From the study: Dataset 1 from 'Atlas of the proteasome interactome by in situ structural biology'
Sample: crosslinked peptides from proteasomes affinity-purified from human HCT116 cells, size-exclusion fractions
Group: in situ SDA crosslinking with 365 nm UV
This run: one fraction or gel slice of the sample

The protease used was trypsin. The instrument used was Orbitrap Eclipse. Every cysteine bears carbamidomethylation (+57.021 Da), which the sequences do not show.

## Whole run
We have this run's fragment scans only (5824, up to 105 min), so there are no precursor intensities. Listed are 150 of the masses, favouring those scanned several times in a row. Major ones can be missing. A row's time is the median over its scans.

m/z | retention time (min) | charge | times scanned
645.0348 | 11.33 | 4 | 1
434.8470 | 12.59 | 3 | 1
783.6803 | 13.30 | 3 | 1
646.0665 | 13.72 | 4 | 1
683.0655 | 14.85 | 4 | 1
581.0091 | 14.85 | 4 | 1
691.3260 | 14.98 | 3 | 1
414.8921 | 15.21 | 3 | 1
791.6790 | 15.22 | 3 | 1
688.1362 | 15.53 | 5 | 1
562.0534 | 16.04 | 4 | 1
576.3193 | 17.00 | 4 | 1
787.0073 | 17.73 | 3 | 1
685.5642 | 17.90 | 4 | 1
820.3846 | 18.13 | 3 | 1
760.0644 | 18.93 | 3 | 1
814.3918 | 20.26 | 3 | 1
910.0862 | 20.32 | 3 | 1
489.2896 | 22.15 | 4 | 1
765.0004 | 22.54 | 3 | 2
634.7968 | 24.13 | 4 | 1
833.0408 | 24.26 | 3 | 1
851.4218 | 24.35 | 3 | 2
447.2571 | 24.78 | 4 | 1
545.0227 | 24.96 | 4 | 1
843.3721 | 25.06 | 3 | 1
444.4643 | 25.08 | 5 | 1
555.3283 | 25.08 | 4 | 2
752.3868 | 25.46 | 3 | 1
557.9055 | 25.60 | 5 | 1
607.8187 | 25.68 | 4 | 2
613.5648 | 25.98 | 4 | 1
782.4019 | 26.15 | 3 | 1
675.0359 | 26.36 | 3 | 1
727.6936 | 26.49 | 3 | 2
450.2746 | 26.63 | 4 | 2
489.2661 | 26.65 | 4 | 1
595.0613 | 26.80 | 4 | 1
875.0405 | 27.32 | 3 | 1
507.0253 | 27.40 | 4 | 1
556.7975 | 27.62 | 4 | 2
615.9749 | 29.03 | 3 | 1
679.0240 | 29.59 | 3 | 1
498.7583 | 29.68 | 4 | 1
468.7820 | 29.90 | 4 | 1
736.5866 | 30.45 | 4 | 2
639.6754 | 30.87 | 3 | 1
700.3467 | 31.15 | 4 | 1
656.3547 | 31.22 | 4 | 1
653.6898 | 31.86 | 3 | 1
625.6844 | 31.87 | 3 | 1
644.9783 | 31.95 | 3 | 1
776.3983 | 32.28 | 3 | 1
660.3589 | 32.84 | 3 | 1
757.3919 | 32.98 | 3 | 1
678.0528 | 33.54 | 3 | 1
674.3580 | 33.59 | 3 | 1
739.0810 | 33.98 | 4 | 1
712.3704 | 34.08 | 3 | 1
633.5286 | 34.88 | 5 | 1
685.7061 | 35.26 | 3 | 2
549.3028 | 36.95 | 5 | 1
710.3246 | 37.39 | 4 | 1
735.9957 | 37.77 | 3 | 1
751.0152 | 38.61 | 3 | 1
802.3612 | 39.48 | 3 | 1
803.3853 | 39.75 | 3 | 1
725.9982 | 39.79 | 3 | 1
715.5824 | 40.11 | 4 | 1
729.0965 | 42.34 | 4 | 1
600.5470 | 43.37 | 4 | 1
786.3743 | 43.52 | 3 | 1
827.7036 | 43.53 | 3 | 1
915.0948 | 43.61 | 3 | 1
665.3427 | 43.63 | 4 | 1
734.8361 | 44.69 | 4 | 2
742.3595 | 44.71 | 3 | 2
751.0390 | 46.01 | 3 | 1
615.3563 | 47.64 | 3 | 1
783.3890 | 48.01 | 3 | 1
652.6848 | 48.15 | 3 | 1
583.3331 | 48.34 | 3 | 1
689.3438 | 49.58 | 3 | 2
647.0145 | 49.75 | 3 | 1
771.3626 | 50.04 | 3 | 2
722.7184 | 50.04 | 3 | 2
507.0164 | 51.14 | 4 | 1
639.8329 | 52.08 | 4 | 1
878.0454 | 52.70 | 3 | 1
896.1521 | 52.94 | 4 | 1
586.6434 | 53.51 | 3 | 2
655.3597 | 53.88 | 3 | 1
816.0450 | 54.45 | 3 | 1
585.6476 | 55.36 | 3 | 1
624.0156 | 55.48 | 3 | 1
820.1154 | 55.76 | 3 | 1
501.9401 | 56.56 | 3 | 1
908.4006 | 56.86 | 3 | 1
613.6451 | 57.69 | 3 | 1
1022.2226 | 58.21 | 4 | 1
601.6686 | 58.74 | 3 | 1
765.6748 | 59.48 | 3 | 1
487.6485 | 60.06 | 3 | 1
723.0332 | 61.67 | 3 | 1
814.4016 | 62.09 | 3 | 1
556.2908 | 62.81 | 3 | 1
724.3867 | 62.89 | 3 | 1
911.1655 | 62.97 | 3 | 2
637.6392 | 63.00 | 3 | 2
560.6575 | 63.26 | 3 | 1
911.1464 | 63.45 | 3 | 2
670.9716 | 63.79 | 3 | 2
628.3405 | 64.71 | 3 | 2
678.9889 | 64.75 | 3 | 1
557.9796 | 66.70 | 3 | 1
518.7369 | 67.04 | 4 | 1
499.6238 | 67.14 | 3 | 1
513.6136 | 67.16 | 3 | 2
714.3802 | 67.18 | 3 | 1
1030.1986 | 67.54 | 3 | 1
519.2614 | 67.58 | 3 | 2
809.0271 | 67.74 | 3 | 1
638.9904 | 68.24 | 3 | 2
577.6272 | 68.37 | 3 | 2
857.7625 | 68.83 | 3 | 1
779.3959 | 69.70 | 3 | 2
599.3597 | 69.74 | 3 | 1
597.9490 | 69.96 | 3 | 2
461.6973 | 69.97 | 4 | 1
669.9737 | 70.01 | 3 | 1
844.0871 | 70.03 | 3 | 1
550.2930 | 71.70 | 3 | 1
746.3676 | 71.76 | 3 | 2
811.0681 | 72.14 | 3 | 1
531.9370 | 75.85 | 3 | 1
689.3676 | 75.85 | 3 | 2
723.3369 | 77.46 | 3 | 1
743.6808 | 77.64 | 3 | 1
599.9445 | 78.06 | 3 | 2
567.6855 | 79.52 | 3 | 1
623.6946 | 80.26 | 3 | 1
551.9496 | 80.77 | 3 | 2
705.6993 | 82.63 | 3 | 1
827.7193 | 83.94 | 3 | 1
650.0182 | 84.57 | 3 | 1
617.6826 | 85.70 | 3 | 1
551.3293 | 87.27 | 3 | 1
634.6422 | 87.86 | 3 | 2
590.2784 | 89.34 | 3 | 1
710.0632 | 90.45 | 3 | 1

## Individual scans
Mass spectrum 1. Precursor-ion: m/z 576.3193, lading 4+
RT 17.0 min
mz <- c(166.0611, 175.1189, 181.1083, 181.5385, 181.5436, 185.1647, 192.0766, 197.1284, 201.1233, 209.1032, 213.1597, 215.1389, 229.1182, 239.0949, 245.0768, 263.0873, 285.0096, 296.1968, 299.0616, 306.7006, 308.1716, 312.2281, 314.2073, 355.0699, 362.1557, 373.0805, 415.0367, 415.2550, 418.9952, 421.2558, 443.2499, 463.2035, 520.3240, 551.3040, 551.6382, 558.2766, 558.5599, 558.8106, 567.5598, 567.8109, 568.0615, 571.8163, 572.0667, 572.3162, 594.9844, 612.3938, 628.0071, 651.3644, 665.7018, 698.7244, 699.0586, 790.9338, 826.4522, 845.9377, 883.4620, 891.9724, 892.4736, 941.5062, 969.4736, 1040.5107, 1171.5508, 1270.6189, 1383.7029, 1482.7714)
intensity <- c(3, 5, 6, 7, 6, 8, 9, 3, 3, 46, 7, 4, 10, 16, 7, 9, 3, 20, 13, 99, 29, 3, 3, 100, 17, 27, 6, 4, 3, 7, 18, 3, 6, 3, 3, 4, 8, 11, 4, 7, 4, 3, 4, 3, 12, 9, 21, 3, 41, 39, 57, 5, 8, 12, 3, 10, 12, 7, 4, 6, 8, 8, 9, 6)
First choice: AHVIVMAATNRPNSIDPALRR, probability 0.90
Protein: Transitional endoplasmic reticulum ATPase (VCP, P55072)
Matched peaks:
ion	m/z
y5^2+	306.7006
y19^3+ isotope	699.0586
b2	209.1032
y18^3+	665.7018
y19^3+	698.7244
b3	308.1716
y17^3+	628.0071
b16^2+	845.9377
y16^2+ isotope	892.4736
y16^3+	594.9844
y20^4+ isotope	558.8106
ID internal	229.1182
y16^2+	891.9724
y5	612.3938
y20^4+	558.5599
y15^2+	826.4522
VI-CO internal	185.1647
y17^2+	941.5062
b4	421.2558
VI internal	213.1597
a2	181.1083
b5	520.3240
y1	175.1189
y14^2+	790.9338
precursor-NH3^4+	572.0667
y16-NH3^2+	883.4620
precursor-NH3^4+ isotope	572.3162
y15^3+ isotope	551.6382
precursor-H2O^4+	571.8163
y15^3+	551.3040
b6	651.3644
SI internal	201.1233
VIV internal	312.2281

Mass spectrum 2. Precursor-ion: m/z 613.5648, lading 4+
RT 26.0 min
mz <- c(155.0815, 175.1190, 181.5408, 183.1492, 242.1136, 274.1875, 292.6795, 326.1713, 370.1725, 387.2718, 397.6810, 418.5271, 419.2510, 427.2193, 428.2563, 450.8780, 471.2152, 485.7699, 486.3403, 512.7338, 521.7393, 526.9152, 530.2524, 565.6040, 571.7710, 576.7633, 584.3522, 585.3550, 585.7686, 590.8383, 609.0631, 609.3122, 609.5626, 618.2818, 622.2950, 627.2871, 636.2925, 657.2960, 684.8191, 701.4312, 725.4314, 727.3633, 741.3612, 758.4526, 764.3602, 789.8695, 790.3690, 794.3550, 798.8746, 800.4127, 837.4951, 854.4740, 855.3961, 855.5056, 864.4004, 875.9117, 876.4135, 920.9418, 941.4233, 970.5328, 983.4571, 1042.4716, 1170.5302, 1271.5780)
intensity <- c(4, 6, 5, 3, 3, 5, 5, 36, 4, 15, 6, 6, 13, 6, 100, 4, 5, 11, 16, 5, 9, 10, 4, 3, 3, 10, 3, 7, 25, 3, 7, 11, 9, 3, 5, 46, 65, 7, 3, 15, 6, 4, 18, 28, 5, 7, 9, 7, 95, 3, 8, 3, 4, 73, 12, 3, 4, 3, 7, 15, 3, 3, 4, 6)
First choice: RGEQADHFTQTPLDPGSQVLVR, probability 0.99
Protein: Alanyl-tRNA editing protein Aarsd1 (AARSD1, Q9BTE6)
Matched peaks:
ion	m/z
y8^2+	428.2563
b14^2+	798.8746
y8	855.5056
b11^2+	636.2925
b11-H2O^2+	627.2871
PLD internal	326.1713
y7	758.4526
b10^2+	585.7686
b13^2+	741.3612
y4	486.3403
y6	701.4312
y3	387.2718
y9	970.5328
y8-H2O^2+	419.2510
precursor-NH3^4+	609.3122
y9^2+	485.7699
b10-H2O^2+	576.7633
b14-NH3^2+	790.3690
b9^2+	521.7393
precursor-NH3^4+ isotope	609.5626
y8-H2O	837.4951
b7	794.3550
b14-H2O^2+	789.8695
b6	657.2960
b8	941.4233
precursor-H2O^4+	609.0631
TPLD internal	427.2193
b11	1271.5780
b7^2+	397.6810
y1	175.1190
y2	274.1875
b9-H2O^2+	512.7338
b8^2+	471.2152
b16^2+ isotope	876.4135
b10	1170.5302
PGSQ internal	370.1725
PG internal	155.0815
b18^2+	983.4571
b16^2+	875.9117
b9	1042.4716
y11^2+	590.8383
PGS internal	242.1136
b12^2+	684.8191

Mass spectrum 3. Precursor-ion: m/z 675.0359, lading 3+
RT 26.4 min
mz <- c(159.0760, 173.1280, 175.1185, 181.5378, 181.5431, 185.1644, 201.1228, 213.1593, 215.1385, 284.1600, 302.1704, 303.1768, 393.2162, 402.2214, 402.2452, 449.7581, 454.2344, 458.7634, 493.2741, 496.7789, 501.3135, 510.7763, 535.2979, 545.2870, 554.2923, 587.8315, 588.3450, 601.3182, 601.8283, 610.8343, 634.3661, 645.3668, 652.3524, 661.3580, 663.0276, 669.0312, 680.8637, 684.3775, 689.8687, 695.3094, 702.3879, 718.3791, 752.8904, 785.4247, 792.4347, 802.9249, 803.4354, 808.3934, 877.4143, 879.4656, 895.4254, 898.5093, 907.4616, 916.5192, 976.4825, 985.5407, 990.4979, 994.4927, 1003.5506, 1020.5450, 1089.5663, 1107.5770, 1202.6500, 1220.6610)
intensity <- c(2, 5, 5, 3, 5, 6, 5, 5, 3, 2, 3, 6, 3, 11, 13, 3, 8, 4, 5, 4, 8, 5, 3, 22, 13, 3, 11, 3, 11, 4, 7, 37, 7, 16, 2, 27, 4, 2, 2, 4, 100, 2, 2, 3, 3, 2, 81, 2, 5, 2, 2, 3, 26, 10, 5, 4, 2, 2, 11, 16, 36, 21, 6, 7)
First choice: LVANHVASDISLTGGSVVQR, probability 0.99
Protein: Protein sel-1 homolog 1 (SEL1L, Q9UBV2)
Matched peaks:
ion	m/z
y7	702.3879
y8	803.4354
y6	645.3668
b11-H2O	1089.5663
precursor-H2O^3+	669.0312
b9	907.4616
b11-H2O^2+	545.2870
b11	1107.5770
b13^2+	661.3580
b10	1020.5450
y3	402.2452
b11^2+	554.2923
b12-H2O^2+	601.8283
y10	1003.5506
y8^2+	402.2214
y5	588.3450
y9	916.5192
y4	501.3135
b9^2+	454.2344
b12	1220.6610
b6	634.3661
b13-H2O^2+	652.3524
a2	185.1644
b12-H2O	1202.6500
y2	303.1768
y1	175.1185
b2	213.1593
b10^2+	510.7763
y10-H2O^2+	493.2741
IS-CO internal	173.1280
IS internal	201.1228
b12^2+	610.8343
y10-H2O	985.5407
b14-H2O^2+	680.8637
y9^2+	458.7634
y9-H2O^2+	449.7581
y8-H2O	785.4247
b5	535.2979
y8-H2O^2+	393.2162
SLT internal	302.1704
b8	792.4347
y9-H2O	898.5093
LT internal	215.1385
b16-H2O^2+	752.8904
b15^2+	718.3791
b14^2+	689.8687
SLT-H2O internal	284.1600
y7-H2O	684.3775
a9	879.4656
AS internal	159.0760

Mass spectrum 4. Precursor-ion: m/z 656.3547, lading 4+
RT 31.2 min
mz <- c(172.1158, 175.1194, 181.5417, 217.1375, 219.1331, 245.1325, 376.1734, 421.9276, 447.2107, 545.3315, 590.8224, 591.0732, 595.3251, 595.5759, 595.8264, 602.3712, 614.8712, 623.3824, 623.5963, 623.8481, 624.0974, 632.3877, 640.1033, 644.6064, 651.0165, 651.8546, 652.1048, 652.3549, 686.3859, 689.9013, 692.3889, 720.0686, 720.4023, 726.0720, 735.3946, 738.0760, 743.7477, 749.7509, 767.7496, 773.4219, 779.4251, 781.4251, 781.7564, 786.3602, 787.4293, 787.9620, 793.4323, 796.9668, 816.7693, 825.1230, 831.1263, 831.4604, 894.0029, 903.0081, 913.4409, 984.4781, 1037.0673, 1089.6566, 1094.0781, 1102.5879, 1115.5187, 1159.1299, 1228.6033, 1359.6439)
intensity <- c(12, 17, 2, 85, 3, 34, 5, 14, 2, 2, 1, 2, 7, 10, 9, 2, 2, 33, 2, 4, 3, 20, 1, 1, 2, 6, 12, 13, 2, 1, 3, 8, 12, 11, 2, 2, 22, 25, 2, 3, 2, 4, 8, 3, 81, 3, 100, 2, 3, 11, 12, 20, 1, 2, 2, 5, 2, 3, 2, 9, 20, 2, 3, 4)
First choice: MIMATNRPDTLDPALLRPGRLDR, probability 0.90
Protein: 26S proteasome regulatory subunit 10B (PSMC6, P62333)
Matched peaks:
ion	m/z
y21^3+	793.4323
a2	217.1375
b2	245.1325
y11-H2O^2+	623.3824
y20^3+	749.7509
y22^3+ isotope	831.4604
y11^2+	632.3877
y1	175.1194
y11^3+	421.9276
precursor-NH3^4+ isotope	652.3549
precursor-NH3^4+	652.1048
y22^3+	831.1263
y19^3+	726.0720
y21^4+ isotope	595.5759
y21^4+ 2nd isotope	595.8264
y21^4+	595.3251
precursor-H2O^4+	651.8546
b3	376.1734
b12	1359.6439
y22^4+ isotope	623.8481
b22^3+	816.7693
y18^3+	692.3889
y22^4+ 2nd isotope	624.0974
y14-H2O^2+	787.9620
y22^4+	623.5963
y14^2+	796.9668
b4	447.2107
y16^2+	903.0081
y16-H2O^2+	894.0029
y12^2+	689.9013

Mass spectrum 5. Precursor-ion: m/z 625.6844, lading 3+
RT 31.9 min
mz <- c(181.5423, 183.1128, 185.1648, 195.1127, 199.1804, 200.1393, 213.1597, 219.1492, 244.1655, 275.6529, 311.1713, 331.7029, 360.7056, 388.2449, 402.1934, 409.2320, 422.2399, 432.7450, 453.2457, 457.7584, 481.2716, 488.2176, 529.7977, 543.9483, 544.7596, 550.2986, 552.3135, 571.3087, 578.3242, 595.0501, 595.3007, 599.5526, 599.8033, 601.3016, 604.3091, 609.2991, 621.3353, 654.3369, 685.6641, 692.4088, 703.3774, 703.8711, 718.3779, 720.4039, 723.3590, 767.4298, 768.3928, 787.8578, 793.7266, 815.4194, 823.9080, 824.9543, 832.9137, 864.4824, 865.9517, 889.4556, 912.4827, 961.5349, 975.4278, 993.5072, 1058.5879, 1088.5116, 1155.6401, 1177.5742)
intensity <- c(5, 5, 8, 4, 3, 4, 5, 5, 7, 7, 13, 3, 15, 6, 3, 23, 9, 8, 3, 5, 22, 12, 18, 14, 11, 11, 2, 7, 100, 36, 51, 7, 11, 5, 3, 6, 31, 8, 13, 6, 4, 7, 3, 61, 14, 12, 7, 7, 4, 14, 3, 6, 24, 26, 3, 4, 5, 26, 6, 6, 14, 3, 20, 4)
First choice: PAGPVQAVPPPPPVPTEPK, probability 0.99
Protein: Splicing factor 3A subunit 1 (SF3A1, Q15459)
Matched peaks:
ion	m/z
y11^2+	578.3242
b8	720.4039
b7	621.3353
y9	961.5349
y8	864.4824
y9^2+	481.2716
y11	1155.6401
y10^2+	529.7977
y10	1058.5879
y7	767.4298
b6	550.2986
b5	422.2399
y8^2+	432.7450
y2	244.1655
y5	571.3087
a8	692.4088
PP internal	195.1127
b8-NH3	703.3774
b7-NH3	604.3091

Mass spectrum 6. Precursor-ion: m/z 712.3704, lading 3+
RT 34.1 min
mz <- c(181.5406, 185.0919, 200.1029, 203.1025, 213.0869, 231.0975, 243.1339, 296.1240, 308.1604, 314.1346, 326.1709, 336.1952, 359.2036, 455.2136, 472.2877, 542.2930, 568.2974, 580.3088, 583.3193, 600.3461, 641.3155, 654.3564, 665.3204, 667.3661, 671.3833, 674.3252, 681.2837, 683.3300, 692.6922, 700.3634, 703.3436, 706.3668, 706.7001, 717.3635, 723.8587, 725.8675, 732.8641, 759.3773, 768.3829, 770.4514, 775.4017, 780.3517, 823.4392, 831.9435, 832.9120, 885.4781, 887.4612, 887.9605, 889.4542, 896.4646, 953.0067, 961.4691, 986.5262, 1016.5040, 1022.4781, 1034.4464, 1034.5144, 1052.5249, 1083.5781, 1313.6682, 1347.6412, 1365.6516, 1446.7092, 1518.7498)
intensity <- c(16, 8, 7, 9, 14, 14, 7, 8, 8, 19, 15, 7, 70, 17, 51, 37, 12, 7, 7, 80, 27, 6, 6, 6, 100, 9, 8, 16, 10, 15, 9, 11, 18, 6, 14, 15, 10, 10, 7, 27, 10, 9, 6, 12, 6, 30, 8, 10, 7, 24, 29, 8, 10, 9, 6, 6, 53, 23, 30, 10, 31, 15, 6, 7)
First choice: ETIELVHTEPTDVAQLPSR, probability 0.99
Protein: Twinfilin-2 (TWF2, Q6IBS0)
Matched peaks:
ion	m/z
y6	671.3833
y5	600.3461
y3	359.2036
b9-H2O	1034.5144
y4	472.2877
y10^2+	542.2930
b12-H2O	1347.6412
y10	1083.5781
y8	885.4781
y17^2+	953.0067
y7	770.4514
y16^2+	896.4646
b9	1052.5249
PTD internal	314.1346
precursor-NH3^3+	706.7001
b4-H2O	455.2136
b12^2+	683.3300
y13^2+	725.8675
b12	1365.6516
b3-H2O	326.1709
b13-H2O^2+	723.8587
b2	231.0975
b2-H2O	213.0869
y15^2+	831.9435
b5-H2O	568.2974
precursor-H2O^3+	706.3668
y9	986.5262
y14^2+	775.4017
b14-H2O^2+	759.3773
y12	1313.6682
b13^2+	732.8641
y16-H2O^2+ isotope	887.9605
a2	203.1025
b12-H2O^2+	674.3252
PTD-H2O internal	296.1240
PS internal	185.0919
y16-H2O^2+	887.4612
b14^2+	768.3829
AQ internal	200.1029
y6^2+	336.1952
IE internal	243.1339
y5-NH3	583.3193
b13-H2O	1446.7092
b6-H2O	667.3661
y6-NH3	654.3564

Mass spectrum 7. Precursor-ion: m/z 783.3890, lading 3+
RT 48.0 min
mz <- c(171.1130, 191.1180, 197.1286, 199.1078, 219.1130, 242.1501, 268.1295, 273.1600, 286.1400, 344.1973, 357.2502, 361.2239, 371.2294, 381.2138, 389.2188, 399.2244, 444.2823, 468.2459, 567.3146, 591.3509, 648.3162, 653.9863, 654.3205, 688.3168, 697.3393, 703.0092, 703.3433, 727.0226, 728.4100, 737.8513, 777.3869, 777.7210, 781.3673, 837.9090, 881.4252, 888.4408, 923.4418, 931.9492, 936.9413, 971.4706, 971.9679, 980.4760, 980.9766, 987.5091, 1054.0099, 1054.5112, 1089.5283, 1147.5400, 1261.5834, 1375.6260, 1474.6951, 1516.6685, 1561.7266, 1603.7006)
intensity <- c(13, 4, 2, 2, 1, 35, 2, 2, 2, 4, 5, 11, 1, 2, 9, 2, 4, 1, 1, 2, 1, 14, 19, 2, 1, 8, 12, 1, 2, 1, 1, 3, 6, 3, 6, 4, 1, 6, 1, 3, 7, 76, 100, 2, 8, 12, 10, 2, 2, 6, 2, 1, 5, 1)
First choice: GIAFPTSISVNNCVCHFSPLK, probability 0.99
Protein: Proliferation-associated protein 2G4 (PA2G4, Q9UQ80)
Matched peaks:
ion	m/z
y17^2+ isotope	980.9766
y17^2+	980.4760
b3	242.1501
b2	171.1130
y18^3+ isotope	703.3433
y18^2+ isotope	1054.5112
a4	361.2239
y19^2+	1089.5283
b4	389.2188
y18^3+	703.0092
y18^2+	1054.0099
y17-NH3^2+	971.9679
y16^2+	931.9492
y15^2+	881.4252
y13^2+	781.3673
y11	1375.6260
y3	357.2502
y13	1561.7266
AF-CO internal	191.1180
y4	444.2823
y7	888.4408
y14^2+	837.9090
y17-H2O^2+	971.4706
precursor-NH3^3+	777.7210
PTS-H2O internal	268.1295
y10	1261.5834
PTS internal	286.1400
PT internal	199.1078
y9	1147.5400
y12	1474.6951
y6	728.4100
y5	591.3509
y8	987.5091
y11^2+	688.3168
PTSI internal	399.2244
precursor-H2O^3+	777.3869
y12^2+	737.8513
AF internal	219.1130
y16-NH3^2+	923.4418

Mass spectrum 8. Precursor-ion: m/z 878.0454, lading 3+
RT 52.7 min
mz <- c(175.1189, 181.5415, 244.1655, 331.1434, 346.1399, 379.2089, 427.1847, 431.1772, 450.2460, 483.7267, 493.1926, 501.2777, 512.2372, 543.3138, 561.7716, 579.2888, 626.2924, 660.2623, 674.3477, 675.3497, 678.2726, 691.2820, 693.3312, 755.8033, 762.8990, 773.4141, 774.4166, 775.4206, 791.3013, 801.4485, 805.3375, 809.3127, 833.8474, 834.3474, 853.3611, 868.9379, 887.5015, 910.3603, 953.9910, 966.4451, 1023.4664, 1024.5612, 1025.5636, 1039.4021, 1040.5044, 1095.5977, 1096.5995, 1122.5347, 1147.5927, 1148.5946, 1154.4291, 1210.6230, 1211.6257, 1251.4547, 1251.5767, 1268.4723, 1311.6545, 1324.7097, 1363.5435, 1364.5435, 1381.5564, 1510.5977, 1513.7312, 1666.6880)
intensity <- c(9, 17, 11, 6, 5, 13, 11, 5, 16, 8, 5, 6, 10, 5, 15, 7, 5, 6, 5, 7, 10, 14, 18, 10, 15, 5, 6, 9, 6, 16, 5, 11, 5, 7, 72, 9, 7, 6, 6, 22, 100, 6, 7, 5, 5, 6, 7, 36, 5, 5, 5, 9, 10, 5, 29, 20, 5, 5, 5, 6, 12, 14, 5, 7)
First choice: ESFEGQMTEDNIEVGICNEAGFR, probability 0.99
Protein: Proteasome subunit alpha type-2 (PSMA2, P25787)
Matched peaks:
ion	m/z
y9	1023.4664
y7	853.3611
y10	1122.5347
y11	1251.5767
y8	966.4451
b11	1268.4723
y6	693.3312
y4	450.2460
y10^2+	561.7716
b13	1510.5977
y3	379.2089
b12	1381.5564
y7^2+	427.1847
b7	809.3127
y9^2+	512.2372
b6	678.2726
y1	175.1189
y8^2+	483.7267
y5	579.2888
b15	1666.6880
b7-H2O	791.3013
b6-H2O	660.2623
GIC internal	331.1434
b8	910.3603
b12-H2O isotope	1364.5435
b9	1039.4021
b4	493.1926
b3-H2O	346.1399
y11^2+	626.2924
b10	1154.4291
b12-H2O	1363.5435
b11-NH3	1251.4547

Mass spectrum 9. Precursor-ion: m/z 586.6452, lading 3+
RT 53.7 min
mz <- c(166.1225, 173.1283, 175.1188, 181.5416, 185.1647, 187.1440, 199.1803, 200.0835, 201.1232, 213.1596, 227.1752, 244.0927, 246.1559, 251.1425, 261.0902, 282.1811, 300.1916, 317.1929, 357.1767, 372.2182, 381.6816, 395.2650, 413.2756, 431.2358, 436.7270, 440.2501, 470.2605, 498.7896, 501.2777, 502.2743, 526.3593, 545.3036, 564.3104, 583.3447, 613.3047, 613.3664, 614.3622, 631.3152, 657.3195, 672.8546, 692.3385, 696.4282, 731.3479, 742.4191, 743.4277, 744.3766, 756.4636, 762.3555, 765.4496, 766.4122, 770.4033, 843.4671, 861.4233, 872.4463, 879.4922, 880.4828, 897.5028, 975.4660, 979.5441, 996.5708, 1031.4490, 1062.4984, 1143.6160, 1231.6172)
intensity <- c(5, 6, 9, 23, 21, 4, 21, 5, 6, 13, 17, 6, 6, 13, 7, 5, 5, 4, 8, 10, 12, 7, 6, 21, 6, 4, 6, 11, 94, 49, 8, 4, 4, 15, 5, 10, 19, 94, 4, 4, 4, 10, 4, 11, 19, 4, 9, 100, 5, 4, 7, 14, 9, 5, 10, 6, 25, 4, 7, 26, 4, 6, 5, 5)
First choice: LIINELSNVMEANAAR, probability 0.99
Protein: Importin-9 (IPO9, Q96P70)
Matched peaks:
ion	m/z
y7	762.3555
y6	631.3152
y5	502.2743
b9	996.5708
b8	897.5028
a2	199.1803
y4	431.2358
b2	227.1752
b5	583.3447
y7^2+	381.6816
b6	696.4282
b8-H2O	879.4922
y8	861.4233
y1	175.1188
INE internal	357.1767
b9-NH3	979.5441
ME internal	261.0902
y2	246.1559
IINE internal	470.2605
y10	1062.4984
NE internal	244.0927
LS internal	201.1232
b8-NH3	880.4828
LS-CO internal	173.1283
y6-H2O	613.3047
b7-H2O	765.4496
y9	975.4660
y3	317.1929

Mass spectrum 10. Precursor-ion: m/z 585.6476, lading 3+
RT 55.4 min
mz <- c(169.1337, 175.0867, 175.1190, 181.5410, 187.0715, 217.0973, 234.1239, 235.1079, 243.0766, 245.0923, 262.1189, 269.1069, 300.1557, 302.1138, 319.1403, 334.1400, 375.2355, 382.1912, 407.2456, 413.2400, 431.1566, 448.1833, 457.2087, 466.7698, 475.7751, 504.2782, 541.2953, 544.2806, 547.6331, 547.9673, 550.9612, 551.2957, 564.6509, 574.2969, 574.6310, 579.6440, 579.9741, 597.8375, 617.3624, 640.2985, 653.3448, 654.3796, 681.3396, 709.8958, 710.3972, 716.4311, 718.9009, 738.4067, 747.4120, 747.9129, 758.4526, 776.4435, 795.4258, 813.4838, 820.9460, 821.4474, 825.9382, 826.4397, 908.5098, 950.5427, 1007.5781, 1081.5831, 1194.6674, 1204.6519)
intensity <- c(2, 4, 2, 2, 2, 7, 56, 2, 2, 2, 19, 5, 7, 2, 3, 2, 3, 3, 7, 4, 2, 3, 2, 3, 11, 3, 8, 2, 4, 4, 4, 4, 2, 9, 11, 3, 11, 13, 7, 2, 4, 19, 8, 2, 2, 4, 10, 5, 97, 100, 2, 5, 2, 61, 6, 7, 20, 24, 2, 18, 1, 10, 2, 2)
First choice: NFGELLMHPVLESLR, probability 0.99
Protein: 26S proteasome non-ATPase regulatory subunit 13 (PSMD13, Q9UNM6)
Matched peaks:
ion	m/z
y13^2+ isotope	747.9129
y13^2+	747.4120
y7	813.4838
a2	234.1239
y11^2+	654.3796
b2	262.1189
y8	950.5427
y10^2+	597.8375
y8^2+	475.7751
precursor-NH3^3+	579.9741
y9	1081.5831
y12^2+	718.9009
y9^2+	541.2953
y14^2+ isotope	821.4474
y7^2+	407.2456
GEL internal	300.1557
y5	617.3624
y14^2+	820.9460
MH internal	269.1069
y13-H2O^2+	738.4067
y14^3+ isotope	547.9673
GELL internal	413.2400
y14^3+	547.6331
y6	716.4311
y3	375.2355
LMH internal	382.1912
precursor-H2O^3+	579.6440
b3	319.1403
y8-H2O^2+	466.7698
y4	504.2782
b4	448.1833
y12-H2O^2+ isotope	710.3972
y12-H2O^2+	709.8958
y10	1194.6674
b2-NH3	245.0923
b4-NH3	431.1566
y1	175.1190
GE internal	187.0715
FGE internal	334.1400
b3-NH3	302.1138

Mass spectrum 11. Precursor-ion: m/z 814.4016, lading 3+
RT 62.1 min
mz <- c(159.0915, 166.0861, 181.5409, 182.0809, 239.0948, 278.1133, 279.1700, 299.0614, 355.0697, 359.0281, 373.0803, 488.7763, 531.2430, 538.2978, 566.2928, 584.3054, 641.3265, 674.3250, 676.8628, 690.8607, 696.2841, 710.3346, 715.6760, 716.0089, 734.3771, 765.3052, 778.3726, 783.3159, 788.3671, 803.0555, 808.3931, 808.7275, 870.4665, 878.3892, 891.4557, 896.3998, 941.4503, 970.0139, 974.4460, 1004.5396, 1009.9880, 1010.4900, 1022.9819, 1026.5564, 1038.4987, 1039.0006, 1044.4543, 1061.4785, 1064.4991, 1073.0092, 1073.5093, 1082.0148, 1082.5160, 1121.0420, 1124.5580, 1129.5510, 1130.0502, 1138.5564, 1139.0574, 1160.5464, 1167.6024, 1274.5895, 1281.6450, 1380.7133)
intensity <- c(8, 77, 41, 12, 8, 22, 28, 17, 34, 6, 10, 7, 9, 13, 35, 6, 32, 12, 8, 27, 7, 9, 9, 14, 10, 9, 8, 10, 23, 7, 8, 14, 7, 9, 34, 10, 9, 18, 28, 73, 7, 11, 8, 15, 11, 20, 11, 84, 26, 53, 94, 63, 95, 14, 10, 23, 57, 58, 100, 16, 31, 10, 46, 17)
First choice: LDSLHPDLIYNVSWNHNGSLF, probability 0.99
Protein: Coronin-1B (CORO1B, Q9BR76)
Matched peaks:
ion	m/z
b20^2+ isotope	1139.0574
b19^2+ isotope	1082.5160
b19-NH3^2+	1073.5093
y9	1061.4785
y1	166.0861
b9	1004.5396
b19^2+	1082.0148
b20^2+	1138.5564
b20-NH3^2+	1130.0502
b19-H2O^2+	1073.0092
b11	1281.6450
b5	566.2928
b8	891.4557
b11^2+	641.3265
b10	1167.6024
y8	974.4460
y2	279.1700
b12^2+	690.8607
b20-H2O^2+	1129.5510
y7	788.3671
YN internal	278.1133
b18^2+ isotope	1039.0006
b12	1380.7133
y10	1160.5464
precursor-NH3^3+	808.7275
a5	538.2978
y6	674.3250
y9-NH3	1044.4543
b18^2+	1038.4987
b17^2+ isotope	1010.4900
b13^2+	734.3771
y11	1274.5895
y9^2+	531.2430
b7	778.3726
precursor-H2O^3+	808.3931
imm W	159.0915
b17^2+	1009.9880
b10^2+	584.3054

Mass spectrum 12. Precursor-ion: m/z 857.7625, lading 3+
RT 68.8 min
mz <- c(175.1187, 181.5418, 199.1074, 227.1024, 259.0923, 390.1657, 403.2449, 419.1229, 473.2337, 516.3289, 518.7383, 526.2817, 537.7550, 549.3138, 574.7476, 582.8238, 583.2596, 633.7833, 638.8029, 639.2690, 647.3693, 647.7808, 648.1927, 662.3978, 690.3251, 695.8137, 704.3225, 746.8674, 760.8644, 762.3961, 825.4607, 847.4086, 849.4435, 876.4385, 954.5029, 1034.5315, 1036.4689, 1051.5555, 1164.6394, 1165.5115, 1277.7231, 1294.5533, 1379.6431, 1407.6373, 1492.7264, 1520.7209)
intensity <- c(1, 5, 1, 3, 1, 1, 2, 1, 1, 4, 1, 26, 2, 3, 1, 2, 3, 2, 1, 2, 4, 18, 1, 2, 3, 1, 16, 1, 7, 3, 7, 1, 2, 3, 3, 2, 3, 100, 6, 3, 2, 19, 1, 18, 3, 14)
First choice: RVFIMDNCEELIPEYLNFIR, probability 0.99
Protein: Heat shock protein HSP 90-alpha (HSP90AA1, P07900)
Matched peaks:
ion	m/z
y8	1051.5555
y8^2+	526.2817
b10	1294.5533
b11	1407.6373
b10^2+	647.7808
b11^2+	704.3225
b12	1520.7209
b12^2+	760.8644
y6	825.4607
y9	1164.6394
b4	516.3289
b5	647.3693
y7	954.5029
b9^2+	583.2596
b9	1165.5115
b7	876.4385
a12	1492.7264
b6	762.3961
b8	1036.4689
y4	549.3138
PE internal	227.1024
y5	662.3978
b3	403.2449
y10	1277.7231
y9^2+	582.8238
b10-NH3^2+	639.2690
y8-NH3	1034.5315
b8^2+	518.7383
a11	1379.6431
y1	175.1187
PE-CO internal	199.1074
PEY internal	390.1657
b11-NH3^2+	695.8137
CEE internal	419.1229
EE internal	259.0923
b9-NH3^2+	574.7476

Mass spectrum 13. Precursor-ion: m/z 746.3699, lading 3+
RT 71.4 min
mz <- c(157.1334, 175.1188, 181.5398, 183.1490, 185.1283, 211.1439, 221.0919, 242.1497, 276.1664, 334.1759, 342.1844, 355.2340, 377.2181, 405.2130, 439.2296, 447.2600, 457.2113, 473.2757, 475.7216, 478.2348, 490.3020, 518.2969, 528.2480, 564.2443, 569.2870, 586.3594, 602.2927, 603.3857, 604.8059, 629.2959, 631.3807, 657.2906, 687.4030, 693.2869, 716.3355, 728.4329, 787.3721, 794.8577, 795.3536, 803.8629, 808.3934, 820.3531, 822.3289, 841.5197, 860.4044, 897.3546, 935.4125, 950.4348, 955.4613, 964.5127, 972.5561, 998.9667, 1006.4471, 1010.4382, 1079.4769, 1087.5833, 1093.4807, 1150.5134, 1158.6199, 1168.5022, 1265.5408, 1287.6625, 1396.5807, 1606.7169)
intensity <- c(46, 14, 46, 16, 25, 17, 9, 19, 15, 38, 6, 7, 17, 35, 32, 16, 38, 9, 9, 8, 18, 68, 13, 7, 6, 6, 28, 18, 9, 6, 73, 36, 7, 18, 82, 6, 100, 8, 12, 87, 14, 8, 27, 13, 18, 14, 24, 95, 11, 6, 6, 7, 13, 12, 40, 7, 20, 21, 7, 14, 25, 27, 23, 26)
First choice: AIGYLIPLMDAEYANYYTR, probability 0.99
Protein: Splicing factor 3B subunit 1 (SF3B1, O75533)
Matched peaks:
ion	m/z
y6	787.3721
y7	950.4348
y13^2+	803.8629
y5	716.3355
b6	631.3807
b5	518.2969
a2	157.1334
y8	1079.4769
IGY internal	334.1759
PLMD internal	457.2113
PLMDAE internal	657.2906
b4	405.2130
y3	439.2296
y4	602.2927
b12	1287.6625
y13	1606.7169
y10	1265.5408
b2	185.1283
y11	1396.5807
y9	1150.5134
b3	242.1497
y14^2+	860.4044
a6	603.3857
a5	490.3020
a4	377.2181
IP internal	211.1439
IGYL internal	447.2600
IP-CO internal	183.1490
y2	276.1664
y1	175.1188
PLMDA internal	528.2480
b8	841.5197
y13-NH3^2+	795.3536
y7^2+	475.7216
GY internal	221.0919
y13-H2O^2+	794.8577
b11	1158.6199
b10	1087.5833
b9	972.5561
b7	728.4329
PLM internal	342.1844

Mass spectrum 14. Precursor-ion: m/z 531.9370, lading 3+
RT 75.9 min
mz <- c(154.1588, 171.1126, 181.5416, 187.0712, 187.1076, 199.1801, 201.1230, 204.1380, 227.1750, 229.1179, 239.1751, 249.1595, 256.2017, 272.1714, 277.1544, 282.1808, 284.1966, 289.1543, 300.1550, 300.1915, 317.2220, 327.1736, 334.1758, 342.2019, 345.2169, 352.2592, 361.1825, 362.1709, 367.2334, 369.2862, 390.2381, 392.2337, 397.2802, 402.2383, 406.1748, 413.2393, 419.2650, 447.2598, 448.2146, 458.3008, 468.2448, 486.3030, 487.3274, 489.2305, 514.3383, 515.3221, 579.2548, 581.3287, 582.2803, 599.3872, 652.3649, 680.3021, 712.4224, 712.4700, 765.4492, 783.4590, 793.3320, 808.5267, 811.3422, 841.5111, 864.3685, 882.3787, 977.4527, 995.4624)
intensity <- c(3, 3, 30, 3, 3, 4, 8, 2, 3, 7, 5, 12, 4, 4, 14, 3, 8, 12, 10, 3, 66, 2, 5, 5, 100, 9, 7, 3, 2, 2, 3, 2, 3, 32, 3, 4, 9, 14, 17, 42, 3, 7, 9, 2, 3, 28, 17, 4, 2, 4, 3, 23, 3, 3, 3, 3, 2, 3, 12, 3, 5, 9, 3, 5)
First choice: ADIISVLAMTMSGER, probability 0.99
Protein: 26S proteasome non-ATPase regulatory subunit 2 (PSMD2, Q13200)
Matched peaks:
ion	m/z
y6	680.3021
y4	448.2146
y5	579.2548
y7	811.3422
b3	300.1550
y8	882.3787
VLA internal	284.1966
y3	361.1825
DII internal	342.2019
y8-H2O	864.3685
y9	995.4624
b6-H2O	581.3287
b4	413.2393
ISV internal	300.1915
b2	187.0712
b7	712.4224
ISV-H2O internal	282.1808
b8-H2O	765.4492
b8	783.4590
y7^2+	406.1748
y9-H2O	977.4527
y9-H2O^2+	489.2305
y7-H2O	793.3320
y11-H2O^2+	582.2803

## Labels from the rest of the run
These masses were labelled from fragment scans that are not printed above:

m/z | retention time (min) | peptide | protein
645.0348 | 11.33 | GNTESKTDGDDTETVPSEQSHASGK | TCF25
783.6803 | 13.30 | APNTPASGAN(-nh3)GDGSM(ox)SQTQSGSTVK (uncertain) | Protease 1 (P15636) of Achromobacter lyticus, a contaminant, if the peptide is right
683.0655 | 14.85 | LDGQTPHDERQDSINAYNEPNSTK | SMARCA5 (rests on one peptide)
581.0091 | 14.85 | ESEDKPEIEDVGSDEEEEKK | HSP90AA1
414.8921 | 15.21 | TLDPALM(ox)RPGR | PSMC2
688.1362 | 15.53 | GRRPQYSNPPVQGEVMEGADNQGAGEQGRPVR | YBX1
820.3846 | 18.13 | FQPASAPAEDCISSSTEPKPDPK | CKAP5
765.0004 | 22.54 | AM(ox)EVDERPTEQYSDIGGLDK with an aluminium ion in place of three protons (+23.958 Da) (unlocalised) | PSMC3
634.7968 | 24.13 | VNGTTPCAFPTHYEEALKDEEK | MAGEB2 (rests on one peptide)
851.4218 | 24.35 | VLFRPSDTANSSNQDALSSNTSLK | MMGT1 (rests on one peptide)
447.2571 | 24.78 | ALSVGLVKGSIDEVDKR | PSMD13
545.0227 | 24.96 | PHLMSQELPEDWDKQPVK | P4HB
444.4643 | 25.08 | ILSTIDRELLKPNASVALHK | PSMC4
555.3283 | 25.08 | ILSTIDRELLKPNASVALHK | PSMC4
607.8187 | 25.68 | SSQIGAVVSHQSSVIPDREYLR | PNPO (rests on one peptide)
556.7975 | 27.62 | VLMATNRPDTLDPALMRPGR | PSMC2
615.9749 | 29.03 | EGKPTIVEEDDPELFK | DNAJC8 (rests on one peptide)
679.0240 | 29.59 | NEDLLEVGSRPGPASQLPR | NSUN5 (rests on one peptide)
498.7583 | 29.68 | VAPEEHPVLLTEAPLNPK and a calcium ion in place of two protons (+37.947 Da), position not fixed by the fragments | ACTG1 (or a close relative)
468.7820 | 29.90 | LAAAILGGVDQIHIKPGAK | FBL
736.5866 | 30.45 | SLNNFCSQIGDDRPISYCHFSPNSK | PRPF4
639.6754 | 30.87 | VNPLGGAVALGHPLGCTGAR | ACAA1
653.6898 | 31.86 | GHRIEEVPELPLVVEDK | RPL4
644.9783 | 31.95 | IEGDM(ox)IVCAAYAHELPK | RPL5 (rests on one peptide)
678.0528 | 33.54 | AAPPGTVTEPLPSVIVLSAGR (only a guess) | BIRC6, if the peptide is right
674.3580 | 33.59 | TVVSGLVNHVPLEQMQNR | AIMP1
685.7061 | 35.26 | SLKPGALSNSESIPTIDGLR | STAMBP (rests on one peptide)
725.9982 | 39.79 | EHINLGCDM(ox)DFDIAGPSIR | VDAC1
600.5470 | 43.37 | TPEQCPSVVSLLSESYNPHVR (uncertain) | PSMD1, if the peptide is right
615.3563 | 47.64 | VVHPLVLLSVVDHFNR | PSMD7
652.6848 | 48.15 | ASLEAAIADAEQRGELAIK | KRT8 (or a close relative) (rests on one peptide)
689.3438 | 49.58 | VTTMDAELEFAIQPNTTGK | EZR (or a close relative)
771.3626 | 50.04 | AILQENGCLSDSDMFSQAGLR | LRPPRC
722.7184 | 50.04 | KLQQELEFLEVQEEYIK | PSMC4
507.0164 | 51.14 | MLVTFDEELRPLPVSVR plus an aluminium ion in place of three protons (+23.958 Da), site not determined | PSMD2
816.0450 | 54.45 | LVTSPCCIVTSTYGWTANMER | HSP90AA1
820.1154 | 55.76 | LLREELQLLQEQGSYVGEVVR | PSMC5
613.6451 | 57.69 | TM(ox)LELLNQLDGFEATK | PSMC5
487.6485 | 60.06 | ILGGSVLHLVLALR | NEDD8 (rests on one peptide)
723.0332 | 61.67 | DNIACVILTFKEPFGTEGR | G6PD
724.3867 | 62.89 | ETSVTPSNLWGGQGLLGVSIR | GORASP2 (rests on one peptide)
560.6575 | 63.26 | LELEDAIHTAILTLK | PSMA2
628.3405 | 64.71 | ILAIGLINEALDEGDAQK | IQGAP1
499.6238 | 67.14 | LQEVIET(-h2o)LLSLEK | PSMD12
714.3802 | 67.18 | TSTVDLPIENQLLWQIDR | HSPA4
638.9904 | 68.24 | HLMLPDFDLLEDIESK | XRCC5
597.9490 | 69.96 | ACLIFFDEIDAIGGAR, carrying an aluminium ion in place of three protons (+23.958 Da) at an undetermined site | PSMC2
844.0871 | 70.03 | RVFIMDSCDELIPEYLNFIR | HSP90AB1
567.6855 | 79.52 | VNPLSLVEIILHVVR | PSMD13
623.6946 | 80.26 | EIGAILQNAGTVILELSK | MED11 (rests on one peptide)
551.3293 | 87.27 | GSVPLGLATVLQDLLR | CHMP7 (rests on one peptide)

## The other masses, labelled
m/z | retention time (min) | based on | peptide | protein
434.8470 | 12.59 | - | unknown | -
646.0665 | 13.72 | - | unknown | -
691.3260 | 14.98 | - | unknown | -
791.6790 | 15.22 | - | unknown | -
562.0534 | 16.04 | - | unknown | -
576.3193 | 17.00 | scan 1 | AHVIVMAATNRPNSIDPALRR | VCP
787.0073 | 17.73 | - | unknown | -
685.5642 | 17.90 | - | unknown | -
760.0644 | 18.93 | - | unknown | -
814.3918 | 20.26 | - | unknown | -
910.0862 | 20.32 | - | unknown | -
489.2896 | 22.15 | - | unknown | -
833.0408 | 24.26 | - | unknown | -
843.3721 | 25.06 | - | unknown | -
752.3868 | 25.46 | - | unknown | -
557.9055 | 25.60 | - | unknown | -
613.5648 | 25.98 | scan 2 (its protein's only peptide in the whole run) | RGEQADHFTQTPLDPGSQVLVR | AARSD1 (rests on one peptide)
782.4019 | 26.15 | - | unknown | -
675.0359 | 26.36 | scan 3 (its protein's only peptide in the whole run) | LVANHVASDISLTGGSVVQR | SEL1L (rests on one peptide)
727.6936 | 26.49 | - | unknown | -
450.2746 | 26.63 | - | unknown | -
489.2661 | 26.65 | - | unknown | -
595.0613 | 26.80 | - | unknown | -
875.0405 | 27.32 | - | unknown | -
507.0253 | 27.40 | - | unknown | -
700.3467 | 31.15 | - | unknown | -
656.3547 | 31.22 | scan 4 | MIMATNRPDTLDPALLRPGRLDR | PSMC6
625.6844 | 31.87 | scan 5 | PAGPVQAVPPPPPVPTEPK | SF3A1
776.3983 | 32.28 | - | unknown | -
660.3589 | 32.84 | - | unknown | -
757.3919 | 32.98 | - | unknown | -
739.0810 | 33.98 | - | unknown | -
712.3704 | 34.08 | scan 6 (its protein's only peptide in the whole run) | ETIELVHTEPTDVAQLPSR | TWF2 (rests on one peptide)
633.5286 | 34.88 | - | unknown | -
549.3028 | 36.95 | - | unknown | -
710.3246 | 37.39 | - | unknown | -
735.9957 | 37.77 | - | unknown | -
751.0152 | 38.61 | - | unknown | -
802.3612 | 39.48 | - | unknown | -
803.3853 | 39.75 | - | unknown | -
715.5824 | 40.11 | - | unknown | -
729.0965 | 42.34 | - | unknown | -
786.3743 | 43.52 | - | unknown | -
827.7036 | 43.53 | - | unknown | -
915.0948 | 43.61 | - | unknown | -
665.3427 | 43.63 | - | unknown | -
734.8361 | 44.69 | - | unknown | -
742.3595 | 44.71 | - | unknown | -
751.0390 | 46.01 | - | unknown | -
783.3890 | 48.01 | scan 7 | GIAFPTSISVNNCVCHFSPLK | PA2G4
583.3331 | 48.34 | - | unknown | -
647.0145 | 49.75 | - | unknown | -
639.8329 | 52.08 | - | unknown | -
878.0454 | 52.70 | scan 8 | ESFEGQMTEDNIEVGICNEAGFR | PSMA2
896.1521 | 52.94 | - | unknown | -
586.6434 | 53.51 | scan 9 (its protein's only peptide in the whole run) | LIINELSNVMEANAAR | IPO9 (rests on one peptide)
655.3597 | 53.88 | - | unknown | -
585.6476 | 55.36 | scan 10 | NFGELLMHPVLESLR | PSMD13
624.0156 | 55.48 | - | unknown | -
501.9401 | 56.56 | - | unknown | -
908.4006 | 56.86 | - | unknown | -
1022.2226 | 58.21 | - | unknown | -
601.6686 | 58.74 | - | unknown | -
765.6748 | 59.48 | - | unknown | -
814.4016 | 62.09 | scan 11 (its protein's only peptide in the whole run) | LDSLHPDLIYNVSWNHNGSLF | CORO1B (rests on one peptide)
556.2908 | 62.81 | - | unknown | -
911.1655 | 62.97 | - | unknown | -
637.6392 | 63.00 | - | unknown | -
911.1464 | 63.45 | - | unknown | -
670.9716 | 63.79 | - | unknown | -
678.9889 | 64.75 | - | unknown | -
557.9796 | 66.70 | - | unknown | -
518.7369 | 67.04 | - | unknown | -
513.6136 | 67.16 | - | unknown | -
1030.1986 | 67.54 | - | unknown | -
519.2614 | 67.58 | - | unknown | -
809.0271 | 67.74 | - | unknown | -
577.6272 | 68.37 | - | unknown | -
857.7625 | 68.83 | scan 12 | RVFIMDNCEELIPEYLNFIR | HSP90AA1
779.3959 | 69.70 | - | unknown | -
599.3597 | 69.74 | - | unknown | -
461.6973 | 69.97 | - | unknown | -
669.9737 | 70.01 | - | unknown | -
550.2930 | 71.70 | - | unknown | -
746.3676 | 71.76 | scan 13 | AIGYLIPLMDAEYANYYTR | SF3B1
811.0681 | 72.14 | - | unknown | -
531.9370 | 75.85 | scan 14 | ADIISVLAMTMSGER | PSMD2
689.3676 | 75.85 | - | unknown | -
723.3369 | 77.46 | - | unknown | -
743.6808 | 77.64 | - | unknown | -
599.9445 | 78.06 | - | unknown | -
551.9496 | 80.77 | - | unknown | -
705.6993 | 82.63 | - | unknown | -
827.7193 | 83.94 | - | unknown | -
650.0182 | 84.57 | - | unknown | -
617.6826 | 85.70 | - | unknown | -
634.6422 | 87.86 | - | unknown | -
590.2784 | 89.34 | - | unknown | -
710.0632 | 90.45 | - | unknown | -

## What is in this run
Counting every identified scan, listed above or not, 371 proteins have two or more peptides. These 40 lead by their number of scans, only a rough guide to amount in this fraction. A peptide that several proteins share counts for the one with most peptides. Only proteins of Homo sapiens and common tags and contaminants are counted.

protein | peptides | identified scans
26S proteasome non-ATPase regulatory subunit 2 (PSMD2, Q13200) | 56 | 98
26S proteasome non-ATPase regulatory subunit 1 (PSMD1, Q99460) | 43 | 82
26S proteasome regulatory subunit 7 (PSMC2, P35998) | 23 | 59
26S proteasome regulatory subunit 6B (PSMC4, P43686) | 28 | 49
26S proteasome regulatory subunit 6A (PSMC3, P17980) | 15 | 47
26S proteasome regulatory subunit 10B (PSMC6, P62333) | 19 | 45
26S proteasome non-ATPase regulatory subunit 13 (PSMD13, Q9UNM6) | 19 | 34
26S proteasome non-ATPase regulatory subunit 14 (PSMD14, O00487) | 18 | 32
26S proteasome regulatory subunit 8 (PSMC5, P62195) | 17 | 30
26S proteasome non-ATPase regulatory subunit 3 (PSMD3, O43242) | 17 | 30
26S proteasome regulatory subunit 4 (PSMC1, P62191) | 18 | 29
26S proteasome non-ATPase regulatory subunit 12 (PSMD12, O00232) | 18 | 27
26S proteasome non-ATPase regulatory subunit 7 (PSMD7, P51665) | 17 | 27
Proteasome subunit alpha type-2 (PSMA2, P25787) | 14 | 23
Proteasome subunit alpha type-1 (PSMA1, P25786) | 14 | 22
60 kDa heat shock protein, mitochondrial (HSPD1, P10809) | 14 | 20
26S proteasome non-ATPase regulatory subunit 11 (PSMD11, O00231) | 10 | 20
A-kinase anchor protein 12 (AKAP12, Q02952) | 15 | 16
Glyceraldehyde-3-phosphate dehydrogenase (GAPDH, P04406) | 12 | 16
Proteasome subunit beta type-1 (PSMB1, P20618) | 11 | 16
Proteasome subunit alpha type-5 (PSMA5, P28066) | 9 | 16
Protease 1 (P15636, Achromobacter lyticus), a common contaminant | 7 | 16
26S proteasome non-ATPase regulatory subunit 8 (PSMD8, P48556) | 12 | 15
Tubulin beta chain (TUBB, P07437) | 10 | 15
Proteasome subunit beta type-4 (PSMB4, P28070) | 8 | 15
Proteasome activator complex subunit 4 (PSME4, Q14997) | 12 | 14
Proteasome subunit alpha type-7 (PSMA7, O14818) | 11 | 14
Proteasome subunit alpha type-4 (PSMA4, P25789) | 11 | 14
Proteasome subunit beta type-3 (PSMB3, P49720) | 10 | 14
Transitional endoplasmic reticulum ATPase (VCP, P55072) | 12 | 13
26S proteasome non-ATPase regulatory subunit 6 (PSMD6, Q15008) | 11 | 13
Proteasome subunit beta type-6 (PSMB6, P28072) | 9 | 13
26S proteasome non-ATPase regulatory subunit 5 (PSMD5, Q16401) | 9 | 13
UV excision repair protein RAD23 homolog B (RAD23B, P54727) | 7 | 13
Cytoplasmic dynein 1 heavy chain 1 (DYNC1H1, Q14204) | 12 | 12
Proteasome subunit alpha type-6 (PSMA6, P60900) | 11 | 11
Acetyl-CoA carboxylase 1 (ACACA, Q13085) | 10 | 11
Elongation factor 2 (EEF2, P13639) | 9 | 11
Proteasome subunit beta type-7 (PSMB7, Q99436) | 9 | 11
Heat shock protein HSP 90-beta (HSP90AB1, P08238) | 8 | 11